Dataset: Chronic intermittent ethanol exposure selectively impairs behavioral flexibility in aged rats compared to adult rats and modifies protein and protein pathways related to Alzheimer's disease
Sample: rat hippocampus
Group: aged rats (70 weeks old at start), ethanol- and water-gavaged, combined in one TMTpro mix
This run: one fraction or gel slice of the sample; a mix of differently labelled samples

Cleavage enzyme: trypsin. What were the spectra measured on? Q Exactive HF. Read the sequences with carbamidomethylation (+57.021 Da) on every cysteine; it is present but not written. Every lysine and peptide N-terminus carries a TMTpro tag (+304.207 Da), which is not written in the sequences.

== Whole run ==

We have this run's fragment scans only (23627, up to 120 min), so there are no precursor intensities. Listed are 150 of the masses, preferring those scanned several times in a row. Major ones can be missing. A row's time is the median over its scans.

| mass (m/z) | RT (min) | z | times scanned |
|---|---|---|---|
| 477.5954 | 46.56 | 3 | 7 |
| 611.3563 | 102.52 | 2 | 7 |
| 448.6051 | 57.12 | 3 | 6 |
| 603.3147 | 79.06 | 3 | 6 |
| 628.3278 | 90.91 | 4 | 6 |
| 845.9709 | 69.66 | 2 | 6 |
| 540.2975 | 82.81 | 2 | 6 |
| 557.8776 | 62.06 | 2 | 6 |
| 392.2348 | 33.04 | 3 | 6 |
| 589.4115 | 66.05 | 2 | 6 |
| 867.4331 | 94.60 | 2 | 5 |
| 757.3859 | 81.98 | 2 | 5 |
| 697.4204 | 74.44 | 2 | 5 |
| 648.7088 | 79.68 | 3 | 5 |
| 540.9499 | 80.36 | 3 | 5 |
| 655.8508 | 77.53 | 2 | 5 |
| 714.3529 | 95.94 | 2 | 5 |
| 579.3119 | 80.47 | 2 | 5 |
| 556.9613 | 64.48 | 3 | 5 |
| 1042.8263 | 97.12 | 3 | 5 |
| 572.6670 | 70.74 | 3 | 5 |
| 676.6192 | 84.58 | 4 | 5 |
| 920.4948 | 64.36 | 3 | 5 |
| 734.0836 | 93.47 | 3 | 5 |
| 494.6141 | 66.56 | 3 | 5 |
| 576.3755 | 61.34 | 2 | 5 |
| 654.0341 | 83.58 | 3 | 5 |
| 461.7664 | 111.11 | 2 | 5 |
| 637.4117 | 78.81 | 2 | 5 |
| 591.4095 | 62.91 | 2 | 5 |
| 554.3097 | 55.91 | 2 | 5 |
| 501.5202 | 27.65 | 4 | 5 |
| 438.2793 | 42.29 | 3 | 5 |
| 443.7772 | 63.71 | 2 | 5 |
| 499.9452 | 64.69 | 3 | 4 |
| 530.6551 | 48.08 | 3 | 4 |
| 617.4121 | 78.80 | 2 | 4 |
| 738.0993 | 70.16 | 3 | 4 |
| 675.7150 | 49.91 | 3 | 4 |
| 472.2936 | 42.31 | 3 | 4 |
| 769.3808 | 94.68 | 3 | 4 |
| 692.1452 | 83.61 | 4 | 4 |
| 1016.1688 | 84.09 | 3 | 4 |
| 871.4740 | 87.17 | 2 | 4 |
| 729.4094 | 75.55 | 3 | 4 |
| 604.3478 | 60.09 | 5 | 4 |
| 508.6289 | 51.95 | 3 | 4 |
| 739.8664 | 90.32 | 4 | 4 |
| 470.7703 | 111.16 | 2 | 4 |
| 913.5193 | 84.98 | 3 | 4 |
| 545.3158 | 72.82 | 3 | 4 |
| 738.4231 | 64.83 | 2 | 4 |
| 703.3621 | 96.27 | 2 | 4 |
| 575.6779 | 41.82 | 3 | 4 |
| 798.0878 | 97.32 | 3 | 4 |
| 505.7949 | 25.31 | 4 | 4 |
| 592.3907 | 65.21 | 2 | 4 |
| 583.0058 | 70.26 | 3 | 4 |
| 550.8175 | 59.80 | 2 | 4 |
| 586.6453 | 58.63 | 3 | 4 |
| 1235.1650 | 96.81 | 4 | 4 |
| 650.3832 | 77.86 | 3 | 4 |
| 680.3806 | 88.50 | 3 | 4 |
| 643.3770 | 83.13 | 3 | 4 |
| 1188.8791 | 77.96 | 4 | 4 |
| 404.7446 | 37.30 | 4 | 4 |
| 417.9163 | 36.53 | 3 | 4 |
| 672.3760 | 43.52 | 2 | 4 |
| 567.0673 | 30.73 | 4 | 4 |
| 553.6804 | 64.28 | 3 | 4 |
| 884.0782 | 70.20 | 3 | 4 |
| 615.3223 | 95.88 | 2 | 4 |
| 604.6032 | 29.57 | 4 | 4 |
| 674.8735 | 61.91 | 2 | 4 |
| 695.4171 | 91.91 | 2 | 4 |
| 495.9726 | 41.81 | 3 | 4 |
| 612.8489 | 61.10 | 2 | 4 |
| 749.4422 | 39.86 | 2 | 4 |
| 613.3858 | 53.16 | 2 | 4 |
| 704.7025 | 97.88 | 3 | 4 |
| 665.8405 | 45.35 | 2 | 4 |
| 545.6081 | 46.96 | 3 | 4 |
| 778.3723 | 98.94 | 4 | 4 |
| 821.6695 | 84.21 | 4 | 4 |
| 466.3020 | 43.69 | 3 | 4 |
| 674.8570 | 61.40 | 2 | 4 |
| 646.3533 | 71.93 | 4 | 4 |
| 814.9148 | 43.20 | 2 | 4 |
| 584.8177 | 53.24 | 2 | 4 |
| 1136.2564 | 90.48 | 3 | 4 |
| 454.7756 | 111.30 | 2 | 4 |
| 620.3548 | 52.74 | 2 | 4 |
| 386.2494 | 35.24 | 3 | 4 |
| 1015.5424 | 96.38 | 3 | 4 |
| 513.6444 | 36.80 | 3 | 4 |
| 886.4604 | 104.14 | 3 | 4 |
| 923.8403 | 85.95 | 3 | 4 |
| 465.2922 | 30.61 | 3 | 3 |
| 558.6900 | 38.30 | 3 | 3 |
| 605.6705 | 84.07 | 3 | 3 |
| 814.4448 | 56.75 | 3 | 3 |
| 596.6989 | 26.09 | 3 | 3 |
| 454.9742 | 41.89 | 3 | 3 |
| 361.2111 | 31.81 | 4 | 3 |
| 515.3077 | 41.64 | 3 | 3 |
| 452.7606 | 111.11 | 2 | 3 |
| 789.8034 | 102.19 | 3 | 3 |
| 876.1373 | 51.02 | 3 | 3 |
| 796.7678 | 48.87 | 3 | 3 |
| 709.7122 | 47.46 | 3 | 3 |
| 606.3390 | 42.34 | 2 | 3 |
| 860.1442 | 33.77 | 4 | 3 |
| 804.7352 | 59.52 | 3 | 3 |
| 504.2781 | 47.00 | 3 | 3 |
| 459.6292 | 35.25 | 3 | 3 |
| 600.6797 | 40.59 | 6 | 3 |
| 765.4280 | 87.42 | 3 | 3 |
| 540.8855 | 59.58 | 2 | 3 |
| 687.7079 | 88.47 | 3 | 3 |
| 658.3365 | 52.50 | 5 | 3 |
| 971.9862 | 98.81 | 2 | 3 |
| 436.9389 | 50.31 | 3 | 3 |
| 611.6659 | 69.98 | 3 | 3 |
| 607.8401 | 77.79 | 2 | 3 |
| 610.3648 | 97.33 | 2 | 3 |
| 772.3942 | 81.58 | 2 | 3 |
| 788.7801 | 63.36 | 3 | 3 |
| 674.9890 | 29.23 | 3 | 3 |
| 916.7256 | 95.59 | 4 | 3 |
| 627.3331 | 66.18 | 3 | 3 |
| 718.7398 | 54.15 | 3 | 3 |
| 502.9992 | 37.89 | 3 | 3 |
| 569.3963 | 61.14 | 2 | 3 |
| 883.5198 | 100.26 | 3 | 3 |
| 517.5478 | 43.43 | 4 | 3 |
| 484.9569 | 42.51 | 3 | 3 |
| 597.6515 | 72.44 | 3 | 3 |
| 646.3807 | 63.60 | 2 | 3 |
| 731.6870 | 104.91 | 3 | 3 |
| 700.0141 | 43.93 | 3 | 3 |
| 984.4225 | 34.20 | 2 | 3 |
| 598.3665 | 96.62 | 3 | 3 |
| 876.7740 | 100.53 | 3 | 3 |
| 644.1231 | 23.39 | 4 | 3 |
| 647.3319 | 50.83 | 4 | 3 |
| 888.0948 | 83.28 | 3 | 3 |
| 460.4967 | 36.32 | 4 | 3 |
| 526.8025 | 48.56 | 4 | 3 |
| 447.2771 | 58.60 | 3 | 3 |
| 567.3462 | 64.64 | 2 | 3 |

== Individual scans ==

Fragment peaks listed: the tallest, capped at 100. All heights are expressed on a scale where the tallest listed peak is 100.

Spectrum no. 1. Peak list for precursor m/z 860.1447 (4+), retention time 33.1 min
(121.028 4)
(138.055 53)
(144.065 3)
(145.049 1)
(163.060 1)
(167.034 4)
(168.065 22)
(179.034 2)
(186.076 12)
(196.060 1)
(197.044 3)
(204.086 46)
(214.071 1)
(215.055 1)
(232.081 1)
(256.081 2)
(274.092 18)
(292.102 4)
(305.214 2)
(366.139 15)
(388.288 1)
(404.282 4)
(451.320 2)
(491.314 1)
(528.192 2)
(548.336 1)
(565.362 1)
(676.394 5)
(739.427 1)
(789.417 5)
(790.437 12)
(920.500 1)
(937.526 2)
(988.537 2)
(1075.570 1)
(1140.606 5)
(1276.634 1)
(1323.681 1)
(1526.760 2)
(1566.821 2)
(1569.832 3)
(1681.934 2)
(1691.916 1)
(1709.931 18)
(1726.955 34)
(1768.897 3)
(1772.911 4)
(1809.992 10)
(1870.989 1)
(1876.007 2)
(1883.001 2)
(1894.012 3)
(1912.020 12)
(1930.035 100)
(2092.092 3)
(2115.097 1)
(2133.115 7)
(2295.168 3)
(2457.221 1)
Rank 1: VSGQNPTSSN[Glycan:HexNAc3Hex5NeuAc1]K
Confidence in the match: 0.90
Protein: Thy-1 membrane glycoprotein (Thy1, P01830)
Ions assigned:
  451.320 y1
  565.362 y2
  739.427 y4
  937.526 y6
  1323.681 y10
  404.282 b1
  491.314 b2
  548.336 b3
  676.394 b4
  790.437 b5
  988.537 b7
  1075.570 b8
  1276.634 b10
  920.500 y6-NH3
  138.055 ox HexNAc fragment
  144.065 ox HexNAc fragment
  168.065 ox HexNAc-2H2O
  186.076 ox HexNAc-H2O
  204.086 ox HexNAc
  274.092 ox NeuAc-H2O
  292.102 ox NeuAc
  366.139 ox HexHexNAc
  528.192 ox Hex2HexNAc
  1726.955 Y0
  1930.035 Y1
  2133.115 Y2
  2295.168 Y3
  2457.221 Y4
  305.214 whole tag

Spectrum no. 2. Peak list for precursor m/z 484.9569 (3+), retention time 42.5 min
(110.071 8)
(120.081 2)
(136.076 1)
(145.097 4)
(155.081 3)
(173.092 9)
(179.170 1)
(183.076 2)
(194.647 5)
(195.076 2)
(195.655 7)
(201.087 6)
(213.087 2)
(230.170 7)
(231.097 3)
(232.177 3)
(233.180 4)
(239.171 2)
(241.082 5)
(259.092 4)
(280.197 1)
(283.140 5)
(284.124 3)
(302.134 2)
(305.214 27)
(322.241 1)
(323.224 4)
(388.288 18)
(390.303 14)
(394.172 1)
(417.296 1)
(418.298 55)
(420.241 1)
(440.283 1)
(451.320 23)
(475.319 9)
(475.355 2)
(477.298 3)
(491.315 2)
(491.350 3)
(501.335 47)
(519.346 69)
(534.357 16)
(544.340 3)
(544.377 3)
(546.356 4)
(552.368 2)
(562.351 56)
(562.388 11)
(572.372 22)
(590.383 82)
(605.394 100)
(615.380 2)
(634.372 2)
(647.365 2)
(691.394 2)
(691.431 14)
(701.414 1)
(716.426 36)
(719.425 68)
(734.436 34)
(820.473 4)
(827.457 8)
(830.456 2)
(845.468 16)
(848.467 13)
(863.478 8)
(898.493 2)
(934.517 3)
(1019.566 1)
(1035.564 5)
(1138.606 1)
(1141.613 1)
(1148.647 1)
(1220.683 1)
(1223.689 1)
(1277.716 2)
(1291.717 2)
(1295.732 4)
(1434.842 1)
Rank 1: ITAEEAT[Dehydrated]K
Confidence in the match: 0.90
Protein: a variant or close relative of ATP-dependent 6-phosphofructokinase, muscle type (Pfkm, P47858)
Ions assigned:
  451.320 y1
  534.357 y2
  605.394 y3
  734.436 y4
  863.478 y5
  934.517 y6
  1035.564 y7
  418.298 b1
  519.346 b2
  590.383 b3
  719.425 b4
  848.467 b5
  716.426 y4-H2O
  845.468 y5-H2O
  501.335 b2-H2O
  572.372 b3-H2O
  701.414 b4-H2O
  830.456 b5-H2O
  390.303 a1
  491.350 a2
  562.388 a3
  691.431 a4
  820.473 a5
  145.097 int. TA-CO
  155.081 int. AT[Dehydrated]
  173.092 int. TA
  183.076 int. AE-H2O
  201.087 int. AE
  231.097 int. EE-CO
  241.082 int. EE-H2O
  259.092 int. EE
  284.124 int. EAT[Dehydrated]
  302.134 int. TAE
  305.214 whole tag

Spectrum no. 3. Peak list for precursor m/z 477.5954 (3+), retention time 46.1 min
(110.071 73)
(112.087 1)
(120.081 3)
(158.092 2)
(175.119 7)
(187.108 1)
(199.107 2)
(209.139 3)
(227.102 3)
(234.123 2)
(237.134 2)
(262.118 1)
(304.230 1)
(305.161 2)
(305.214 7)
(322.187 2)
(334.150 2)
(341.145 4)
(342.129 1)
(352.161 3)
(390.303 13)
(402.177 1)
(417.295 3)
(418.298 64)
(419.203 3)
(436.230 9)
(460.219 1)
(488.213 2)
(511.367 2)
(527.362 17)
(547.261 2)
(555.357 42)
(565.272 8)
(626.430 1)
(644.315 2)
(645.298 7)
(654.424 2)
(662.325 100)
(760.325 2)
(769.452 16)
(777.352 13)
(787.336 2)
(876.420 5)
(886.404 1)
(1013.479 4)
Rank 1: LHVDPENFR
Confidence in the match: 0.99
Protein: Hemoglobin subunit beta-1 (Hbb, P02091) (or a close relative)
Ions assigned:
  175.119 y1
  322.187 y2
  436.230 y3
  565.272 y4
  662.325 y5
  777.352 y6
  876.420 y7
  1013.479 y8
  418.298 b1
  555.357 b2
  654.424 b3
  769.452 b4
  158.092 y1-NH3
  305.161 y2-NH3
  419.203 y3-NH3
  547.261 y4-H2O
  644.315 y5-H2O
  645.298 y5-NH3
  760.325 y6-NH3
  390.303 a1
  527.362 a2
  626.430 a3
  199.107 int. PE-CO
  209.139 int. HV-CO
  227.102 int. PE
  234.123 int. NF-CO
  237.134 int. HV
  262.118 int. NF
  341.145 int. PEN
  342.129 int. DPE
  352.161 int. HVD
  488.213 int. PENF
  110.071 immonium H
  112.087 immonium R-NH3
  120.081 immonium F
  305.214 whole tag

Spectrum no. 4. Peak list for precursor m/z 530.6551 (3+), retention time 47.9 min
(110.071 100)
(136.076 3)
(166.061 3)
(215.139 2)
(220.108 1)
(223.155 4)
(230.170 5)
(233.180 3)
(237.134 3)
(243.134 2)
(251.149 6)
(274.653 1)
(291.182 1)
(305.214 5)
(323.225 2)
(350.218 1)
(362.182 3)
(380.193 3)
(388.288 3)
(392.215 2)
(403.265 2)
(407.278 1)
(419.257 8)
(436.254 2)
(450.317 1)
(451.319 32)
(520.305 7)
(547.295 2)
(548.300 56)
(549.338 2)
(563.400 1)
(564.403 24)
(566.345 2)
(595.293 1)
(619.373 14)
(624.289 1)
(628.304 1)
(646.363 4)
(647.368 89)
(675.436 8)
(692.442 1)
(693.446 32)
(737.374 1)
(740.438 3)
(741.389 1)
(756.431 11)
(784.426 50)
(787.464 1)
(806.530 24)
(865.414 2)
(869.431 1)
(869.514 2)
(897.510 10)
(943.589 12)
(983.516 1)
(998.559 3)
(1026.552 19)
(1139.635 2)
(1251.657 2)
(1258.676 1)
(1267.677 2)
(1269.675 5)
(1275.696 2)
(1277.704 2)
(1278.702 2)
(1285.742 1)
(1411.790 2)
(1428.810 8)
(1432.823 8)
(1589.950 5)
Rank 1: NEVHLEIK
Confidence in the match: 0.99
Protein: Neuronal cell adhesion molecule (Nrcam, P97686)
Ions assigned:
  451.319 y1
  564.403 y2
  693.446 y3
  806.530 y4
  943.589 y5
  419.257 b1
  548.300 b2
  647.368 b3
  784.426 b4
  897.510 b5
  1026.552 b6
  1139.635 b7
  675.436 y3-H2O
  520.305 a2
  619.373 a3
  756.431 a4
  869.514 a5
  998.559 a6
  1589.950 prec
  215.139 int. LE-CO
  223.155 int. HL-CO
  237.134 int. VH
  243.134 int. LE
  251.149 int. HL
  350.218 int. VHL
  362.182 int. HLE-H2O
  380.193 int. HLE
  110.071 immonium H
  305.214 whole tag

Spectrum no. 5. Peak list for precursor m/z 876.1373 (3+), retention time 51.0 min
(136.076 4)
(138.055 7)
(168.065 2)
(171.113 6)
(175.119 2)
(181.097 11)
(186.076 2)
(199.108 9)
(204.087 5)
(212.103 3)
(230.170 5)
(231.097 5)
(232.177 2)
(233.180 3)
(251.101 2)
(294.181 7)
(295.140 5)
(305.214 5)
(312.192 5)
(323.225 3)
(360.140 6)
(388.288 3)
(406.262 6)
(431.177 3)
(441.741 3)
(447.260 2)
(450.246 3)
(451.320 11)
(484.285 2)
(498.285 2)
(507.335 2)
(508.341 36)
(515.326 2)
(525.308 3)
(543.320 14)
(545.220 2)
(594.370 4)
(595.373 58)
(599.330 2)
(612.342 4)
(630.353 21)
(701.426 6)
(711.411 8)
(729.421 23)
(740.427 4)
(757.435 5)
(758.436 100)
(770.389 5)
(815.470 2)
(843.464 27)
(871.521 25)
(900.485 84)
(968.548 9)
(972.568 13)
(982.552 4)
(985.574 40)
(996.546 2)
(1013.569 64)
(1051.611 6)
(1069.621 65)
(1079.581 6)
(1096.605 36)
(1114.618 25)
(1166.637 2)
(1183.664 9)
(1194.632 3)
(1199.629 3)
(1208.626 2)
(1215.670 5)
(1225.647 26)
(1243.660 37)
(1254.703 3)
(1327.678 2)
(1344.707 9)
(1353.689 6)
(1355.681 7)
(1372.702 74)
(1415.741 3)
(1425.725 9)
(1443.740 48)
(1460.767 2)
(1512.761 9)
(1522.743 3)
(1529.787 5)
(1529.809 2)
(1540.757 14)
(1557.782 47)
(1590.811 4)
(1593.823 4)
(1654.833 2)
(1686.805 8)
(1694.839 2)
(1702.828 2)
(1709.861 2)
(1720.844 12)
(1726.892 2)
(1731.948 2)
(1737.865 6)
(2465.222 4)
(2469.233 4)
Rank 1: THSVNGITEEANPTIYSGK
Confidence in the match: 0.99
Protein: Cold shock domain-containing protein E1 (Csde1, P18395)
Ions assigned:
  451.320 y1
  508.341 y2
  595.373 y3
  758.436 y4
  871.521 y5
  972.568 y6
  1069.621 y7
  1183.664 y8
  1254.703 y9
  406.262 b1
  543.320 b2
  630.353 b3
  729.421 b4
  843.464 b5
  900.485 b6
  1013.569 b7
  1114.618 b8
  1243.660 b9
  1372.702 b10
  1443.740 b11
  1557.782 b12
  1654.833 b13
  740.427 y4-H2O
  1051.611 y7-H2O
  1166.637 y8-NH3
  525.308 b2-H2O
  612.342 b3-H2O
  711.411 b4-H2O
  441.741 b6-H2O^2
  996.546 b7-NH3
  498.285 b7-H2O^2
  1096.605 b8-H2O
  1225.647 b9-H2O
  1355.681 b10-NH3
  1425.725 b11-H2O
  1540.757 b12-NH3
  770.389 b12-H2O^2
  1737.865 b14-H2O
  515.326 a2
  701.426 a4
  815.470 a5
  985.574 a7
  1215.670 a9
  1344.707 a10
  1415.741 a11
  1529.787 a12
  171.113 int. GI
  181.097 int. PT-H2O
  199.108 int. PT
  212.103 int. NP
  231.097 int. TE
  251.101 int. YS
  294.181 int. PTI-H2O
  312.192 int. PTI
  360.140 int. TEE
  431.177 int. TEEA
  136.076 immonium Y
  305.214 whole tag

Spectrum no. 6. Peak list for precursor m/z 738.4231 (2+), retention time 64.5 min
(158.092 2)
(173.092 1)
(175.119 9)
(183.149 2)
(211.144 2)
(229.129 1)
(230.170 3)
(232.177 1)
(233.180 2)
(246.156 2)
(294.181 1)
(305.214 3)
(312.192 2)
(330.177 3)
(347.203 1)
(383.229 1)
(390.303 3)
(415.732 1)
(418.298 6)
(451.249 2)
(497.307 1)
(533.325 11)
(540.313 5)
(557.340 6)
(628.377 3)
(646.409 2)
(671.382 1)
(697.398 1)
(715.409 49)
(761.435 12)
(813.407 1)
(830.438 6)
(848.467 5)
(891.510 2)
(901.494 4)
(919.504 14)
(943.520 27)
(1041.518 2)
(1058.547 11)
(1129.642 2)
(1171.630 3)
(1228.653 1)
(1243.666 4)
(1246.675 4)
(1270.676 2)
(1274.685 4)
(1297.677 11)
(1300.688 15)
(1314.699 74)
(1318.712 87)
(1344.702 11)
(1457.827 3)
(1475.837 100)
Rank 1: LDIDSAPITAR
Confidence in the match: 0.99
Protein: Pyruvate kinase PKM (Pkm, P11980)
Ions assigned:
  175.119 y1
  246.156 y2
  347.203 y3
  557.340 y5
  628.377 y6
  715.409 y7
  830.438 y8
  943.520 y9
  1058.547 y10
  418.298 b1
  533.325 b2
  646.409 b3
  761.435 b4
  848.467 b5
  919.504 b6
  1129.642 b8
  158.092 y1-NH3
  229.129 y2-NH3
  330.177 y3-NH3
  540.313 y5-NH3
  697.398 y7-H2O
  813.407 y8-NH3
  1041.518 y10-NH3
  901.494 b6-H2O
  390.303 a1
  891.510 a6
  1475.837 prec
  294.181 int. PIT-H2O
  312.192 int. PIT
  383.229 int. APIT
  305.214 whole tag

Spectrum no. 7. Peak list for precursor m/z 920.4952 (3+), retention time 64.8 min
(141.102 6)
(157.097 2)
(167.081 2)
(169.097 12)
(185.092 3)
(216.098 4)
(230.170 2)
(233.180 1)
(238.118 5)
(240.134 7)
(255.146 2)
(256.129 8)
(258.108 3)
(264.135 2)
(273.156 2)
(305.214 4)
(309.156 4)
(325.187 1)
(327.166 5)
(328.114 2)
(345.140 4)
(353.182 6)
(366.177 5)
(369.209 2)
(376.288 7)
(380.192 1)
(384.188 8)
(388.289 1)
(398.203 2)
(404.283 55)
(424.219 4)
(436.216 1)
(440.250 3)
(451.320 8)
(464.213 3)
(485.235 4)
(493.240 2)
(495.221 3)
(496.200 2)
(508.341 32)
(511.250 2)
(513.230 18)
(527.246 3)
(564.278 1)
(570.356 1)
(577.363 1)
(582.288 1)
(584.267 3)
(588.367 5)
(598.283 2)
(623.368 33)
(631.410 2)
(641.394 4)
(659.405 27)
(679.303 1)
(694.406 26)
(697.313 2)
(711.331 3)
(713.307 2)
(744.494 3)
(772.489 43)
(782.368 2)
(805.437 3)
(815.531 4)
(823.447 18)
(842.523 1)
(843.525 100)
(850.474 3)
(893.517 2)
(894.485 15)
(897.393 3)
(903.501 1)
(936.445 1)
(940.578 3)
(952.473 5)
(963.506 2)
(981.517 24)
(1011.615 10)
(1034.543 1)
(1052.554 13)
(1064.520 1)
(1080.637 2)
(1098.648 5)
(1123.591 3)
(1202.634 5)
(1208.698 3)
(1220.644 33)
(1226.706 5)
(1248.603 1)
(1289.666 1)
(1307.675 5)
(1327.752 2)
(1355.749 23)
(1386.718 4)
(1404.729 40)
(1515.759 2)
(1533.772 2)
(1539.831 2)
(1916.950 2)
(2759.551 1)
Rank 1: VPSALAPASQEPSPAASAEADGK
Confidence in the match: 0.99
Protein: Dynamin-1-like protein (Dnm1l, O35303)
Ions assigned:
  451.320 y1
  508.341 y2
  623.368 y3
  694.406 y4
  823.447 y5
  894.485 y6
  981.517 y7
  1052.554 y8
  1123.591 y9
  1220.644 y10
  1307.675 y11
  1404.729 y12
  1533.772 y13
  1916.950 y17
  404.283 b1
  588.367 b3
  659.405 b4
  772.489 b5
  843.525 b6
  940.578 b7
  1011.615 b8
  1098.648 b9
  1226.706 b10
  1355.749 b11
  1539.831 b13
  805.437 y5-H2O
  963.506 y7-H2O
  1034.543 y8-H2O
  1202.634 y10-H2O
  1289.666 y11-H2O
  1386.718 y12-H2O
  1515.759 y13-H2O
  570.356 b3-H2O
  641.394 b4-H2O
  1080.637 b9-H2O
  1208.698 b10-H2O
  376.288 a1
  631.410 a4
  744.494 a5
  815.531 a6
  1327.752 a11
  141.102 int. AP-CO
  157.097 int. PS-CO
  167.081 int. PS-H2O
  169.097 int. AP
  185.092 int. PS
  216.098 int. SQ
  238.118 int. PSA-H2O
  240.134 int. APA
  256.129 int. PSA
  258.108 int. QE
  327.166 int. APAS
  345.140 int. SQE
  353.182 int. PSPA
  384.188 int. PASQ
  398.203 int. PAASA
  424.219 int. PSPAA
  440.250 int. PSALA
  511.250 int. PSPAAS
  513.230 int. PASQE
  527.246 int. PAASAE
  305.214 whole tag

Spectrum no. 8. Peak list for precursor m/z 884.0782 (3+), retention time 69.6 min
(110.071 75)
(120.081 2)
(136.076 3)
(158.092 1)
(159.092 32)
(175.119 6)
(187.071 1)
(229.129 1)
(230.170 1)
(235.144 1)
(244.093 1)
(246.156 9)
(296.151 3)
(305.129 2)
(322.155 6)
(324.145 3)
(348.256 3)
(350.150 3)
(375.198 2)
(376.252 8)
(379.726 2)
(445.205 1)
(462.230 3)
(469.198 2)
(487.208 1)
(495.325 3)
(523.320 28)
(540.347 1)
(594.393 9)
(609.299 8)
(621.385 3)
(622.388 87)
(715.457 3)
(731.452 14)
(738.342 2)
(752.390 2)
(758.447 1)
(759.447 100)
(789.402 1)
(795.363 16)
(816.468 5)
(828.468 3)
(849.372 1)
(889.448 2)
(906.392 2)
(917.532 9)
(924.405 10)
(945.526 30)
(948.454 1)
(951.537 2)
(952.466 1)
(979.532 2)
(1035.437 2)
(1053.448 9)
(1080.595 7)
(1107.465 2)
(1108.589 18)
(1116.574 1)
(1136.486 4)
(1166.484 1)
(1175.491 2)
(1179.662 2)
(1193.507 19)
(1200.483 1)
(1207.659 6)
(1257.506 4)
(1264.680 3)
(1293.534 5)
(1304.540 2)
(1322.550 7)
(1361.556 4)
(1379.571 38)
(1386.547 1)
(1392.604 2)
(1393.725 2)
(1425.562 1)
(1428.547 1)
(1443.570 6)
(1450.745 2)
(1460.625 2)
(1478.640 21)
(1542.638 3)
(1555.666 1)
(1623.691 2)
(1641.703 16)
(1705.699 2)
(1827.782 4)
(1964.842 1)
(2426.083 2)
Rank 1: AFVHWYVGEGM[Oxidation]EEGEFSEAR
Confidence in the match: 0.99
Protein: Tubulin alpha-1A chain (Tuba1a, P68370) (or a close relative)
Ions assigned:
  175.119 y1
  246.156 y2
  375.198 y3
  462.230 y4
  609.299 y5
  738.342 y6
  795.363 y7
  924.405 y8
  1053.448 y9
  1200.483 y10
  1257.506 y11
  1386.547 y12
  1443.570 y13
  1542.638 y14
  1705.699 y15
  376.252 b1
  523.320 b2
  622.388 b3
  759.447 b4
  945.526 b5
  1108.589 b6
  1207.659 b7
  1264.680 b8
  1393.725 b9
  1450.745 b10
  158.092 y1-NH3
  229.129 y2-NH3
  445.205 y4-NH3
  296.151 y5-H2O^2
  906.392 y8-H2O
  1035.437 y9-H2O
  1136.486 y10-CH4SO
  1193.507 y11-CH4SO
  1322.550 y12-CH4SO
  1379.571 y13-CH4SO
  1425.562 y13-H2O
  1478.640 y14-CH4SO
  1641.703 y15-CH4SO
  1827.782 y16-CH4SO
  1964.842 y17-CH4SO
  348.256 a1
  495.325 a2
  594.393 a3
  731.452 a4
  917.532 a5
  1080.595 a6
  1179.662 a7
  187.071 int. GE
  244.093 int. GEG
  322.155 int. WY-CO
  324.145 int. HW
  350.150 int. WY
  487.208 int. HWY
  110.071 immonium H
  120.081 immonium F
  136.076 immonium Y
  159.092 immonium W

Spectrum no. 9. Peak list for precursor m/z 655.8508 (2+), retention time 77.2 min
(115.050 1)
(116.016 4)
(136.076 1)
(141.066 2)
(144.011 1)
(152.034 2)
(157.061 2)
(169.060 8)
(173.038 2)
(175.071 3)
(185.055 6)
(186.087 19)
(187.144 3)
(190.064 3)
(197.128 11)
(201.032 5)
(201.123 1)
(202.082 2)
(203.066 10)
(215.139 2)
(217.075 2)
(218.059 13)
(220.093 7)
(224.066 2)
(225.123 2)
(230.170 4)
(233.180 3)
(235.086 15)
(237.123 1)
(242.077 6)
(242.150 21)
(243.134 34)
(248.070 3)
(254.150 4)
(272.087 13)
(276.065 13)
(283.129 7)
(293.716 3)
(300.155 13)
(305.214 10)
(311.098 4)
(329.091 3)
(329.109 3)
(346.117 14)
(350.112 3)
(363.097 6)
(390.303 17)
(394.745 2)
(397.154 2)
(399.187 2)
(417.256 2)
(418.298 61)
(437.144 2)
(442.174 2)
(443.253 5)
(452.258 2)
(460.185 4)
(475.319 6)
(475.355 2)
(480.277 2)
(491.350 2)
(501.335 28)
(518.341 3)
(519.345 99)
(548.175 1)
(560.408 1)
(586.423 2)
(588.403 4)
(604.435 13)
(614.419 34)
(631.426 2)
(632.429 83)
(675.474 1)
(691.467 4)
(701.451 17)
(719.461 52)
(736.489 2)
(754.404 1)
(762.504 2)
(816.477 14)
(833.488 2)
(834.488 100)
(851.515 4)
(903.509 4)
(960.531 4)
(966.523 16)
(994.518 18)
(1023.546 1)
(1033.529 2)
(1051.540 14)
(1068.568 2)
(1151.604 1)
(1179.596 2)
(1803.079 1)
Rank 1: ITISDCGQL
Confidence in the match: 0.99
Protein: Peptidyl-prolyl cis-trans isomerase A (Ppia, P10111)
Ions assigned:
  418.298 b1
  519.345 b2
  632.429 b3
  719.461 b4
  834.488 b5
  994.518 b6
  1051.540 b7
  1179.596 b8
  242.150 y2-H2O
  243.134 y2-NH3
  300.155 y3-NH3
  460.185 y4-NH3
  501.335 b2-H2O
  614.419 b3-H2O
  701.451 b4-H2O
  816.477 b5-H2O
  1033.529 b7-H2O
  390.303 a1
  491.350 a2
  604.435 a3
  691.467 a4
  966.523 a6
  1023.546 a7
  1151.604 a8
  175.071 int. SD-CO
  185.055 int. SD-H2O
  186.087 int. GQ
  187.144 int. TI-CO
  190.064 int. CG-CO
  197.128 int. TI-H2O
  201.123 int. IS
  203.066 int. SD
  215.139 int. TI
  218.059 int. CG
  248.070 int. DC-CO
  276.065 int. DC
  346.117 int. CGQ
  363.097 int. SDC
  305.214 whole tag

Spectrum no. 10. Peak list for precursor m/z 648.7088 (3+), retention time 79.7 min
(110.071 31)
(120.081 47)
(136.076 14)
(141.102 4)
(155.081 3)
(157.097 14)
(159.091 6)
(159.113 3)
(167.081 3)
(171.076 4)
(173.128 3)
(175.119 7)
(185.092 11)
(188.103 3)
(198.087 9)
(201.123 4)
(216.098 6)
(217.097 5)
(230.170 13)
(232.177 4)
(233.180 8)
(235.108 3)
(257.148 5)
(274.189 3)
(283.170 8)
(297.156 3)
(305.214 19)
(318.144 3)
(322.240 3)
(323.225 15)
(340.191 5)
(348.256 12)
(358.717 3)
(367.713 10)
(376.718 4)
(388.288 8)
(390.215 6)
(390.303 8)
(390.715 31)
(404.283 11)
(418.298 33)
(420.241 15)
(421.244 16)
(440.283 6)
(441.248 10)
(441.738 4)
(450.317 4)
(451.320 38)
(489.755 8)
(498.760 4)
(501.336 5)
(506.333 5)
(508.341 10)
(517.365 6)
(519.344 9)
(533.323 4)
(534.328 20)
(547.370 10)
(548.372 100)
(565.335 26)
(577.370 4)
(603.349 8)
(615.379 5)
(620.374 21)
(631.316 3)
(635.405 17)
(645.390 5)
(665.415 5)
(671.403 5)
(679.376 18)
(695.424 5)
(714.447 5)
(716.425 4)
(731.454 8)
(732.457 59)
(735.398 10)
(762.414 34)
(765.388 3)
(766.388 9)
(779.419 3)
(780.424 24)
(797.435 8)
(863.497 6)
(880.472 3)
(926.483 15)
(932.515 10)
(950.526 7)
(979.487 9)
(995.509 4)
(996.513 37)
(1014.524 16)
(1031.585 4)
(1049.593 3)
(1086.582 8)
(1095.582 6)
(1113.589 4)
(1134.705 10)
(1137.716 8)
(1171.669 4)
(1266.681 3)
Rank 1: IM[Oxidation]NTFSVVPSPK
Confidence in the match: 0.99
Protein: Tubulin beta-4B chain (Tubb4b, Q6P9T8) (or a close relative)
Ions assigned:
  451.320 y1
  548.372 y2
  635.405 y3
  732.457 y4
  418.298 b1
  565.335 b2
  679.376 b3
  780.424 b4
  1014.524 b6
  1113.589 b7
  714.447 y4-H2O
  501.336 b2-CH4SO
  615.379 b3-CH4SO
  716.425 b4-CH4SO
  762.414 b4-H2O
  863.497 b5-CH4SO
  950.526 b6-CH4SO
  996.513 b6-H2O
  1049.593 b7-CH4SO
  1095.582 b7-H2O
  390.303 a1
  157.097 int. PS-CO
  167.081 int. PS-H2O
  185.092 int. PS
  188.103 int. NT-CO
  198.087 int. NT-H2O
  216.098 int. NT
  217.097 int. FS-H2O
  235.108 int. FS
  120.081 immonium F
  305.214 whole tag

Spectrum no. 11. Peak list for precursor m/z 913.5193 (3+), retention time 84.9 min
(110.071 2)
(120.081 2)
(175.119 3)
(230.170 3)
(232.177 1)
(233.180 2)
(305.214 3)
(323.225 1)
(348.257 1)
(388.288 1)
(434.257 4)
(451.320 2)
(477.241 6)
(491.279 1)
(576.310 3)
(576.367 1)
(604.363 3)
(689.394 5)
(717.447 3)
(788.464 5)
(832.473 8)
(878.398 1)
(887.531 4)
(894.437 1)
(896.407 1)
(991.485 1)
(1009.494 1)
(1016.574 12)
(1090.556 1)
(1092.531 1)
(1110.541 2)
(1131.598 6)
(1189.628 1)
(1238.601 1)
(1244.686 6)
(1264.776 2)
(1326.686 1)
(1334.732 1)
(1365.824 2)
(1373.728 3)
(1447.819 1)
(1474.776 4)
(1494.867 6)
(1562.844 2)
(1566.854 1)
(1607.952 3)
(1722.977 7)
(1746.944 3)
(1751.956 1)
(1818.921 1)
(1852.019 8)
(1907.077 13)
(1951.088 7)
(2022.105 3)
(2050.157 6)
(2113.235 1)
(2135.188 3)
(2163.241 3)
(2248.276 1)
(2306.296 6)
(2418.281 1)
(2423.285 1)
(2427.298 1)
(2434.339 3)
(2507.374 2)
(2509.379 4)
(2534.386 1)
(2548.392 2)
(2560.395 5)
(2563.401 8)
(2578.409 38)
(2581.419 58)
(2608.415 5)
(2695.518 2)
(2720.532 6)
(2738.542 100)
Rank 1: EGLLDKTEIDEVVLVGGSTR
Confidence in the match: 0.99
Protein: Heat shock 70 kDa protein 13 (Hspa13, O35162)
Ions assigned:
  175.119 y1
  477.241 y5
  576.310 y6
  689.394 y7
  788.464 y8
  887.531 y9
  1016.574 y10
  1131.598 y11
  1244.686 y12
  1373.728 y13
  1474.776 y14
  1907.077 y15
  2022.105 y16
  2135.188 y17
  2248.276 y18
  434.257 b1
  491.279 b2
  604.363 b3
  717.447 b4
  832.473 b5
  1264.776 b6
  1365.824 b7
  1494.867 b8
  1607.952 b9
  1722.977 b10
  1852.019 b11
  1951.088 b12
  2050.157 b13
  2163.241 b14
  576.367 a3
  2738.542 prec
  305.214 whole tag

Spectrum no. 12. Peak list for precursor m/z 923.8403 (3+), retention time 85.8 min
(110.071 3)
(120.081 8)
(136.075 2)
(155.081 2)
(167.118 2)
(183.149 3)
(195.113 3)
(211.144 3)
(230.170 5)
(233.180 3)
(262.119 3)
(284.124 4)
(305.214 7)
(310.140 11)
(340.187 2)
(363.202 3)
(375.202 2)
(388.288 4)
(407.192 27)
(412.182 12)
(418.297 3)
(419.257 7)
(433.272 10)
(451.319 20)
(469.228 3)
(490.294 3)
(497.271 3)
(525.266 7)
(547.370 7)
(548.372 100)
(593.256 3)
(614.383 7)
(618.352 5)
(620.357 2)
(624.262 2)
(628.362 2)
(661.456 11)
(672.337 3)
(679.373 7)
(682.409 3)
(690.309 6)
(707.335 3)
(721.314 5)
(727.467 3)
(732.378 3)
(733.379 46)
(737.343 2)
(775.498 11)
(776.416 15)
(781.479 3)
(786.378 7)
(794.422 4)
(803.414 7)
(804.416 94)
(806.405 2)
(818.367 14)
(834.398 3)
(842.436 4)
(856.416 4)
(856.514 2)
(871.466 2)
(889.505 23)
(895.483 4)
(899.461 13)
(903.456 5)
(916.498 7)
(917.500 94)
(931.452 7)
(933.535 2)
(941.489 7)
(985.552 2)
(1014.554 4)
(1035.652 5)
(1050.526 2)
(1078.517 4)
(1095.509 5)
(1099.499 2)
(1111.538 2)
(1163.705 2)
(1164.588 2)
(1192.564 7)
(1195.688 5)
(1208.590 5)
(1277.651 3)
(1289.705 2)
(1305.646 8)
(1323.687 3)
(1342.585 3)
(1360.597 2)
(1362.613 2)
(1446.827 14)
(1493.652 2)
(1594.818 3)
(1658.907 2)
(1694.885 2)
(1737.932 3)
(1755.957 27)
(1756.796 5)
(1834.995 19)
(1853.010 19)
Rank 1: QGQDAIPPPDPGEQIFNLPK
Confidence in the match: 0.99
Protein: Microtubule-associated protein RP/EB family member 2 (Mapre2, Q3B8Q0)
Ions assigned:
  451.319 y1
  548.372 y2
  661.456 y3
  775.498 y4
  1035.652 y6
  1163.705 y7
  1446.827 y10
  1658.907 y12
  1755.957 y13
  1853.010 y14
  433.272 b1
  490.294 b2
  618.352 b3
  733.379 b4
  804.416 b5
  917.500 b6
  1014.554 b7
  1323.687 b10
  1834.995 y14-H2O
  776.416 a5
  889.505 a6
  155.081 int. PG
  167.118 int. PP-CO
  183.149 int. IP-CO
  195.113 int. PP
  211.144 int. IP
  262.119 int. FN
  284.124 int. PGE
  310.140 int. PPD
  375.202 int. IFN
  407.192 int. PPPD
  412.182 int. PGEQ
  525.266 int. PGEQI
  593.256 int. PPDPGE
  624.262 int. PDPGEQ
  672.337 int. PGEQIF
  120.081 immonium F
  305.214 whole tag

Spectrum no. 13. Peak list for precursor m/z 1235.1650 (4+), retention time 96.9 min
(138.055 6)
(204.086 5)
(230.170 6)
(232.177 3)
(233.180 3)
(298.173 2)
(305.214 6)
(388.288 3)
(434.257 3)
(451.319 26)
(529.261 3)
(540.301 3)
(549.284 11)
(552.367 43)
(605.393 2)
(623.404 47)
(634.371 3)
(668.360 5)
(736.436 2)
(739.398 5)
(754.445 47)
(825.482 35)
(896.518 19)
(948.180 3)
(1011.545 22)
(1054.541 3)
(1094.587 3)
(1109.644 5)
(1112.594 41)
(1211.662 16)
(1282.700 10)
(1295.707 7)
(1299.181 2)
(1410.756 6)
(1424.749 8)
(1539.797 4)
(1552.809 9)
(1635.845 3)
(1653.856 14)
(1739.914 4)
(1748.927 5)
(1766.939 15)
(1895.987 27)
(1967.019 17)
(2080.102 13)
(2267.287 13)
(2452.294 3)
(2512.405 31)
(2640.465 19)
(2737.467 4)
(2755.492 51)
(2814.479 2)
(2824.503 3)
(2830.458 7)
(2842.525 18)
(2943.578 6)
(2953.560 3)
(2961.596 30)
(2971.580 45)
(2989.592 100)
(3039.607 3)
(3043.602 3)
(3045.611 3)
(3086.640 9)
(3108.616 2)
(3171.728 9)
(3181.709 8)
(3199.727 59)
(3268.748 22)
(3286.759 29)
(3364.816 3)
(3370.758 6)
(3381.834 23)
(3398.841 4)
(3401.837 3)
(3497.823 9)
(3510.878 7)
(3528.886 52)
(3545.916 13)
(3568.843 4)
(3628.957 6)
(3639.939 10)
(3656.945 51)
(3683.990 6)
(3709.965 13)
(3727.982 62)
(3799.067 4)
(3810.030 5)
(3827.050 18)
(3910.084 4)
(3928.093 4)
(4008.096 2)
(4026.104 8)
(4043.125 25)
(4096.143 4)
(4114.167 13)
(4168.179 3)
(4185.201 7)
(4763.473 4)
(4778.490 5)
Rank 1: EDQKGQEQTIEALKQDSFPISLEQAVTDAAMATK
Confidence in the match: 0.90
Protein: Microtubule-associated protein 2 (Map2, P15146)
Ions assigned:
  451.319 y1
  552.367 y2
  623.404 y3
  754.445 y4
  825.482 y5
  896.518 y6
  1011.545 y7
  1112.594 y8
  1211.662 y9
  1282.700 y10
  1410.756 y11
  1539.797 y12
  1739.914 y14
  434.257 b1
  549.284 b2
  1109.644 b4
  3398.841 b22
  605.393 y3-H2O
  736.436 y4-H2O
  1094.587 y8-H2O
  2080.102 y17-NH3
  2842.525 y21-NH3
  1635.845 b9-NH3
  1748.927 b10-NH3
  2737.467 b16-NH3
  2824.503 b17-NH3
  2971.580 b18-NH3
  3181.709 b20-NH3
  3268.748 b21-NH3
  3381.834 b22-NH3
  3510.878 b23-NH3
  3709.965 b25-NH3
  3910.084 b27-NH3
  4096.143 b29-NH3
  298.173 int. PIS
  540.301 int. PISLE
  668.360 int. PISLEQ
  305.214 whole tag

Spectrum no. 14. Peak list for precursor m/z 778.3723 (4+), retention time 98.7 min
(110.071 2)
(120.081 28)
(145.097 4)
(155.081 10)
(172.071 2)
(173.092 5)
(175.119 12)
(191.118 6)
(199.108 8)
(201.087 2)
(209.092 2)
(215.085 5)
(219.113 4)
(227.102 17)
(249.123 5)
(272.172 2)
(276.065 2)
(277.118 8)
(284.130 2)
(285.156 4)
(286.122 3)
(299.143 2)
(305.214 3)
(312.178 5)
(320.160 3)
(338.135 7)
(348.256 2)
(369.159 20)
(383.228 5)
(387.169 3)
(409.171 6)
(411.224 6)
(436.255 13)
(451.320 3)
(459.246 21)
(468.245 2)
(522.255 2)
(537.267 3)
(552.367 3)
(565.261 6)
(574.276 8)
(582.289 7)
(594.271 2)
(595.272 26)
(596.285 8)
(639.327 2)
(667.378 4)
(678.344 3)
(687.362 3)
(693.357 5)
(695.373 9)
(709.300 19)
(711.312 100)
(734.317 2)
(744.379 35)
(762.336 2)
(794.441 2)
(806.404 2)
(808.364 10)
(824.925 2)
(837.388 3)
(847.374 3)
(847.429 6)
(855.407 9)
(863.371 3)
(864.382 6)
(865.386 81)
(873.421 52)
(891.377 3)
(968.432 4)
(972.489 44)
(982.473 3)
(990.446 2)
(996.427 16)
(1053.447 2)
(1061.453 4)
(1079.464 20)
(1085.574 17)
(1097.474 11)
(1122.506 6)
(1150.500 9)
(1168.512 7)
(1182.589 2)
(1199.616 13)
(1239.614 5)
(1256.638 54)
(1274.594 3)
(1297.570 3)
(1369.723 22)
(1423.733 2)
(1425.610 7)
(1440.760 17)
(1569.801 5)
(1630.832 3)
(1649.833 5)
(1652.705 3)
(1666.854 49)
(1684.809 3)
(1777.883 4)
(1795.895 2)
Rank 1: MCDPGMTAFEPEALGNLVEGLDFHR
Confidence in the match: 0.99
Protein: Calcium/calmodulin-dependent protein kinase type II subunit alpha (Camk2a, P11275)
Ions assigned:
  175.119 y1
  312.178 y2
  459.246 y3
  574.276 y4
  687.362 y5
  744.379 y6
  873.421 y7
  972.489 y8
  1085.574 y9
  1199.616 y10
  1256.638 y11
  1369.723 y12
  1440.760 y13
  1569.801 y14
  1666.854 y15
  1795.895 y16
  436.255 b1
  596.285 b2
  711.312 b3
  808.364 b4
  865.386 b5
  996.427 b6
  1097.474 b7
  1168.512 b8
  855.407 y7-H2O
  1182.589 y10-NH3
  1239.614 y11-NH3
  1423.733 y13-NH3
  1649.833 y15-NH3
  824.925 y15-H2O^2
  1777.883 y16-H2O
  847.374 b5-H2O
  1079.464 b7-H2O
  1150.500 b8-H2O
  1297.570 b9-H2O
  1652.705 b12-H2O
  837.388 a5
  968.432 a6
  145.097 int. TA-CO
  155.081 int. PG
  172.071 int. GN
  173.092 int. TA
  191.118 int. AF-CO
  199.108 int. EP-CO
  201.087 int. EA
  209.092 int. EP-H2O
  219.113 int. AF
  227.102 int. EP
  249.123 int. FE-CO
  276.065 int. CD
  277.118 int. FE
  285.156 int. LGN
  286.122 int. PGM
  320.160 int. TAF
  387.169 int. PGMT
  411.224 int. PEAL
  468.245 int. PEALG
  582.289 int. PEALGN
  110.071 immonium H
  120.081 immonium F
  305.214 whole tag

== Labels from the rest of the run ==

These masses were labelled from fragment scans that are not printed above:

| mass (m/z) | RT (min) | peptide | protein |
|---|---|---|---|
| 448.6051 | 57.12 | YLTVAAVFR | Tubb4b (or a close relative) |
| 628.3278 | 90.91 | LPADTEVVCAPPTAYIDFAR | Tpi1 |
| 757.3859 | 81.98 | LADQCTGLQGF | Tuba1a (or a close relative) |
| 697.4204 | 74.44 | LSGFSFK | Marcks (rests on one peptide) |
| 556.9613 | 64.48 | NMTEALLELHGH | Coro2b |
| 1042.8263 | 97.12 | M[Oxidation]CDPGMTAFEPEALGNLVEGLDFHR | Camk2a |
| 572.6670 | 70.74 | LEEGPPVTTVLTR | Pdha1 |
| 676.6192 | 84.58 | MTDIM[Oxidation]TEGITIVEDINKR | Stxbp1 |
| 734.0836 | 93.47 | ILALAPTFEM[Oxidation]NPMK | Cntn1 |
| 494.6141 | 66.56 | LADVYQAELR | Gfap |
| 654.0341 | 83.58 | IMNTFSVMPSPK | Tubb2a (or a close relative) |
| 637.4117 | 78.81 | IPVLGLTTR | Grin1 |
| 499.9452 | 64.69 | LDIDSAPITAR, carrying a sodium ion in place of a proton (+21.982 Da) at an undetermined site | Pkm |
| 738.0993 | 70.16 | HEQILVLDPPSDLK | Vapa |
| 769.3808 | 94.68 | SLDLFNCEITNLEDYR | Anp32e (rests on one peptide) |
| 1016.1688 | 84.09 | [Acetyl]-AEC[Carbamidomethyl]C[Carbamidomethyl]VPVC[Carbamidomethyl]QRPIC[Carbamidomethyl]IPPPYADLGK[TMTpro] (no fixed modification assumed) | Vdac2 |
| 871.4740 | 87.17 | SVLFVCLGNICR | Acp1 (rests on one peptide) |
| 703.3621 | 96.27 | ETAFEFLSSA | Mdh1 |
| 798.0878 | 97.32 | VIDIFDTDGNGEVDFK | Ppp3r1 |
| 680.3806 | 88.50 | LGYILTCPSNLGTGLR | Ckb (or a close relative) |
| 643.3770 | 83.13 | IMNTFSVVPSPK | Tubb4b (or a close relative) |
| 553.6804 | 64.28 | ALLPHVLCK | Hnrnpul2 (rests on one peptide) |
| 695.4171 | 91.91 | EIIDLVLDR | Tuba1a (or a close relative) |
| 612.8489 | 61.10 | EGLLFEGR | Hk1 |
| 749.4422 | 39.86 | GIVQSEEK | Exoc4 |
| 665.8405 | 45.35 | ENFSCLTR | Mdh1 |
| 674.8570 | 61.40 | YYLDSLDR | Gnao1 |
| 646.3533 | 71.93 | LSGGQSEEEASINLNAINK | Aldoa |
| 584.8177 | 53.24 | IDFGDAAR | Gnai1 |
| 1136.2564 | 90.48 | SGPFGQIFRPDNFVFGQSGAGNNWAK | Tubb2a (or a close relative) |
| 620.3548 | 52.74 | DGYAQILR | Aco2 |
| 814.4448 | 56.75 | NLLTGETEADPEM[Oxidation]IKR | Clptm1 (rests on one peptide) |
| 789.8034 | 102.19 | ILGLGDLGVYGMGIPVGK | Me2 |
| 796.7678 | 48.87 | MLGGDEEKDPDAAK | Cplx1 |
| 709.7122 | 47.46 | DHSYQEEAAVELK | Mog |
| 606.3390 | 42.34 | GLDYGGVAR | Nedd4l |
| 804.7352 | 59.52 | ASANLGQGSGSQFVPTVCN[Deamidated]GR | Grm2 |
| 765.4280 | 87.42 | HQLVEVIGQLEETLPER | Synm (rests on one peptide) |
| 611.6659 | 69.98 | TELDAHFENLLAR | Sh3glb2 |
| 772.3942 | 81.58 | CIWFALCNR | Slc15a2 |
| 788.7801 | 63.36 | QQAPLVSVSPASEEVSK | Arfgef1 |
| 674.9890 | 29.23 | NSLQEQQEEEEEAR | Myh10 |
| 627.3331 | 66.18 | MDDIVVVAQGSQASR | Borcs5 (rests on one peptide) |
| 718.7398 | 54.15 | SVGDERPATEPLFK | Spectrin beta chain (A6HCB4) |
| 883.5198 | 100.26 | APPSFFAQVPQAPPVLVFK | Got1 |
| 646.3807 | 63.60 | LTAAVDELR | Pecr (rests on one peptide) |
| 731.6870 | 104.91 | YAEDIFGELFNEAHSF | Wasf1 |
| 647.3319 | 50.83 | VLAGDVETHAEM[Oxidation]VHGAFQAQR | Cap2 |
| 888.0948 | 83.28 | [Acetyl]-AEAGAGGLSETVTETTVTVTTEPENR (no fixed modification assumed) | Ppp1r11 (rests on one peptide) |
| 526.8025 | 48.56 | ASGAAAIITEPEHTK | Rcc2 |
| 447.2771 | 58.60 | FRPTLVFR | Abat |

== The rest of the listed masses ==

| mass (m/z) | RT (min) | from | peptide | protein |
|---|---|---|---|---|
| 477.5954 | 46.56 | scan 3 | LHVDPENFR | Hbb (or a close relative) |
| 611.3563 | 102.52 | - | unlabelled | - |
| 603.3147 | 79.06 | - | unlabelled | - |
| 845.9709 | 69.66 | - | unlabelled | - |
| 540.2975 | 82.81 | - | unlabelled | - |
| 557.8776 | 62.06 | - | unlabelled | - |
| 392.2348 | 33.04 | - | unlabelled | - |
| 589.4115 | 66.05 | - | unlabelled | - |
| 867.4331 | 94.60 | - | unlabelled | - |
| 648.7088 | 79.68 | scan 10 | IM[Oxidation]NTFSVVPSPK | Tubb4b (or a close relative) |
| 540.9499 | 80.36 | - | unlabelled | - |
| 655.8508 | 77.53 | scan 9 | ITISDCGQL | Ppia |
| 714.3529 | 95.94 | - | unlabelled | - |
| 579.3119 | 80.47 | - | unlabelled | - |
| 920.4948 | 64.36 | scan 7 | VPSALAPASQEPSPAASAEADGK | Dnm1l |
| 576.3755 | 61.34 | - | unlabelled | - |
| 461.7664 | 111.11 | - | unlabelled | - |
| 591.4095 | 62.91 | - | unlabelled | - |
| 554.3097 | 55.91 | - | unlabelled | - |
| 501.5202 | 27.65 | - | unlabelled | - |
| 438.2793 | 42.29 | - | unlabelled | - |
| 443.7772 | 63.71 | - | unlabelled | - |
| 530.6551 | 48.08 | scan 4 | NEVHLEIK | Nrcam |
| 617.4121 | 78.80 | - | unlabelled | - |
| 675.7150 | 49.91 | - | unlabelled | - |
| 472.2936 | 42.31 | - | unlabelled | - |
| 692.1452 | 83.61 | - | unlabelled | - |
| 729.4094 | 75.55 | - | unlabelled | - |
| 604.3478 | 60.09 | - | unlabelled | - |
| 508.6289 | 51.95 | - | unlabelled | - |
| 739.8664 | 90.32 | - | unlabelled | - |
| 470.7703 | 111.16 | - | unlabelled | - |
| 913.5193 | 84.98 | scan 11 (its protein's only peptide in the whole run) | EGLLDKTEIDEVVLVGGSTR | Hspa13 (rests on one peptide) |
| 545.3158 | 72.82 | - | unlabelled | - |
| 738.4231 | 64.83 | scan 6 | LDIDSAPITAR | Pkm |
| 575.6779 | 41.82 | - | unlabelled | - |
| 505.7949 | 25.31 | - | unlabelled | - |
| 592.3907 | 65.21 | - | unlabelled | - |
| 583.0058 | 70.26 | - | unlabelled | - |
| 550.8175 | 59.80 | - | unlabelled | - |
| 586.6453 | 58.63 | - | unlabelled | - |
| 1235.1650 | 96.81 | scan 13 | EDQKGQEQTIEALKQDSFPISLEQAVTDAAMATK | Map2 |
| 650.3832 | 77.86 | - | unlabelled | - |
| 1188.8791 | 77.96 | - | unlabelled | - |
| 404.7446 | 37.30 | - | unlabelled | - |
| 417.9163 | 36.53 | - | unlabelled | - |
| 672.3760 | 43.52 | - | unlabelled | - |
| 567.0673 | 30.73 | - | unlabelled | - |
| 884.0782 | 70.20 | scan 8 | AFVHWYVGEGM[Oxidation]EEGEFSEAR | Tuba1a (or a close relative) |
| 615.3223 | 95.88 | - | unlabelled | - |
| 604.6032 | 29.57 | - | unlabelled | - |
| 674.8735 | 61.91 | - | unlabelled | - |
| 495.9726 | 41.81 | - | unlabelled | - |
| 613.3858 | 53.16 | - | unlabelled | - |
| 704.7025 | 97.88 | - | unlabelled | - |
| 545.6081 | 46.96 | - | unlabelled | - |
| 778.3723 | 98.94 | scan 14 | MCDPGMTAFEPEALGNLVEGLDFHR | Camk2a |
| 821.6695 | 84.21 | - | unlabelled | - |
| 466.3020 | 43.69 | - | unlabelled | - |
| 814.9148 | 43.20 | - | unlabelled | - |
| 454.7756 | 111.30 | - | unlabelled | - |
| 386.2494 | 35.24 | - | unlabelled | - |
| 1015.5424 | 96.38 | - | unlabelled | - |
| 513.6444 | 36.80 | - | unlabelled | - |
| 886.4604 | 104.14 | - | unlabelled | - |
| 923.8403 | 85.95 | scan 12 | QGQDAIPPPDPGEQIFNLPK | Mapre2 |
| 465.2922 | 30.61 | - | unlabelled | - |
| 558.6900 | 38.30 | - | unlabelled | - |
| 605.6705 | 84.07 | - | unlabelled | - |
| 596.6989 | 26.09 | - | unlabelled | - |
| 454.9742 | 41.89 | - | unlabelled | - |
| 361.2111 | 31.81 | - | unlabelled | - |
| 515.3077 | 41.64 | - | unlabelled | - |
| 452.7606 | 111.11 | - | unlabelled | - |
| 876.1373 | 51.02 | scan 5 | THSVNGITEEANPTIYSGK | Csde1 |
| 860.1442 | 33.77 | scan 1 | VSGQNPTSSN[Glycan:HexNAc3Hex5NeuAc1]K | Thy1 |
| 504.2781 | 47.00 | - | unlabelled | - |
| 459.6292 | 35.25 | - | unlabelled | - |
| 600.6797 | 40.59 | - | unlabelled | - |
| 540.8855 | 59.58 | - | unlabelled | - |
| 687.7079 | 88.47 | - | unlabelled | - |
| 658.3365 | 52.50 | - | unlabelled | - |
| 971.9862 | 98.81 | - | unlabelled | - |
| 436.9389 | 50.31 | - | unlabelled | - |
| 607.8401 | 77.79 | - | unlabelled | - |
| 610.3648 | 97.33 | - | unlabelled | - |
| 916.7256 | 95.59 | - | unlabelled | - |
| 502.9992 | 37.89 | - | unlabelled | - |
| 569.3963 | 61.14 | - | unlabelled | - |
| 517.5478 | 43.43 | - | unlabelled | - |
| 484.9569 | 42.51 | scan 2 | ITAEEAT[Dehydrated]K | a variant or close relative of Pfkm |
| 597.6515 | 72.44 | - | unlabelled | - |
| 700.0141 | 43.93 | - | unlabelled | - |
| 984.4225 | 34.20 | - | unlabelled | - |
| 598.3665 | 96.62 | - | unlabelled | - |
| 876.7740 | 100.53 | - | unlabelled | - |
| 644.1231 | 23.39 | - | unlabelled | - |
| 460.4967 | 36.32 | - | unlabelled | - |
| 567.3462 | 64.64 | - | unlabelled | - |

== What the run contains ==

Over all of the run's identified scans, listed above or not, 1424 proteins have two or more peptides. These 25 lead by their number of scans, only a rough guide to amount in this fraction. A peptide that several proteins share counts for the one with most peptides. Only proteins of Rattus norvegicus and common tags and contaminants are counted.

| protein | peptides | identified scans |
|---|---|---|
| Tubulin beta-2A chain (Tubb2a, P85108) (or a close relative) | 22 | 81 |
| Spectrin alpha chain, non-erythrocytic 1 (Sptan1, P16086) | 34 | 62 |
| Tubulin alpha-1A chain (Tuba1a, P68370) (or a close relative) | 23 | 60 |
| Actin, cytoplasmic 2 (Actg1, P63259) (or a close relative) | 18 | 59 |
| Clathrin heavy chain 1 (Cltc, P11442) | 24 | 53 |
| Heat shock cognate 71 kDa protein (Hspa8, P63018) | 16 | 47 |
| Calcium/calmodulin-dependent protein kinase type II subunit alpha (Camk2a, P11275) | 12 | 46 |
| Contactin-1 (Cntn1, Q63198) | 15 | 45 |
| Myelin proteolipid protein (Plp1, P60203) | 9 | 40 |
| Neuroplastin (Nptn, P97546) | 4 | 38 |
| Sodium/potassium-transporting ATPase subunit alpha-3 (Atp1a3, P06687) | 21 | 37 |
| Glyceraldehyde-3-phosphate dehydrogenase (Gapdh, P04797) | 8 | 37 |
| Pyruvate kinase PKM (Pkm, P11980) | 15 | 36 |
| Microtubule-associated protein 1A (Map1a, P34926) | 26 | 35 |
| Myelin basic protein (Mbp, P02688) | 4 | 35 |
| Tubulin beta-4B chain (Tubb4b, Q6P9T8) | 4 | 33 |
| Microtubule-associated protein 1B (Map1b, P15205) | 21 | 31 |
| Cytoplasmic dynein 1 heavy chain 1 (Dync1h1, P38650) | 22 | 30 |
| Fructose-bisphosphate aldolase A (Aldoa, P05065) | 17 | 30 |
| Excitatory amino acid transporter 2 (Slc1a2, P31596) | 13 | 30 |
| Plectin (Plec, P30427) | 20 | 28 |
| Vesicle-fusing ATPase (Nsf, Q9QUL6) | 15 | 28 |
| 14-3-3 protein zeta/delta (Ywhaz, P63102) | 9 | 28 |
| ATP synthase F(1) complex subunit alpha, mitochondrial (Atp5f1a, P15999) | 18 | 26 |
| Microtubule-associated protein 2 (Map2, P15146) | 17 | 26 |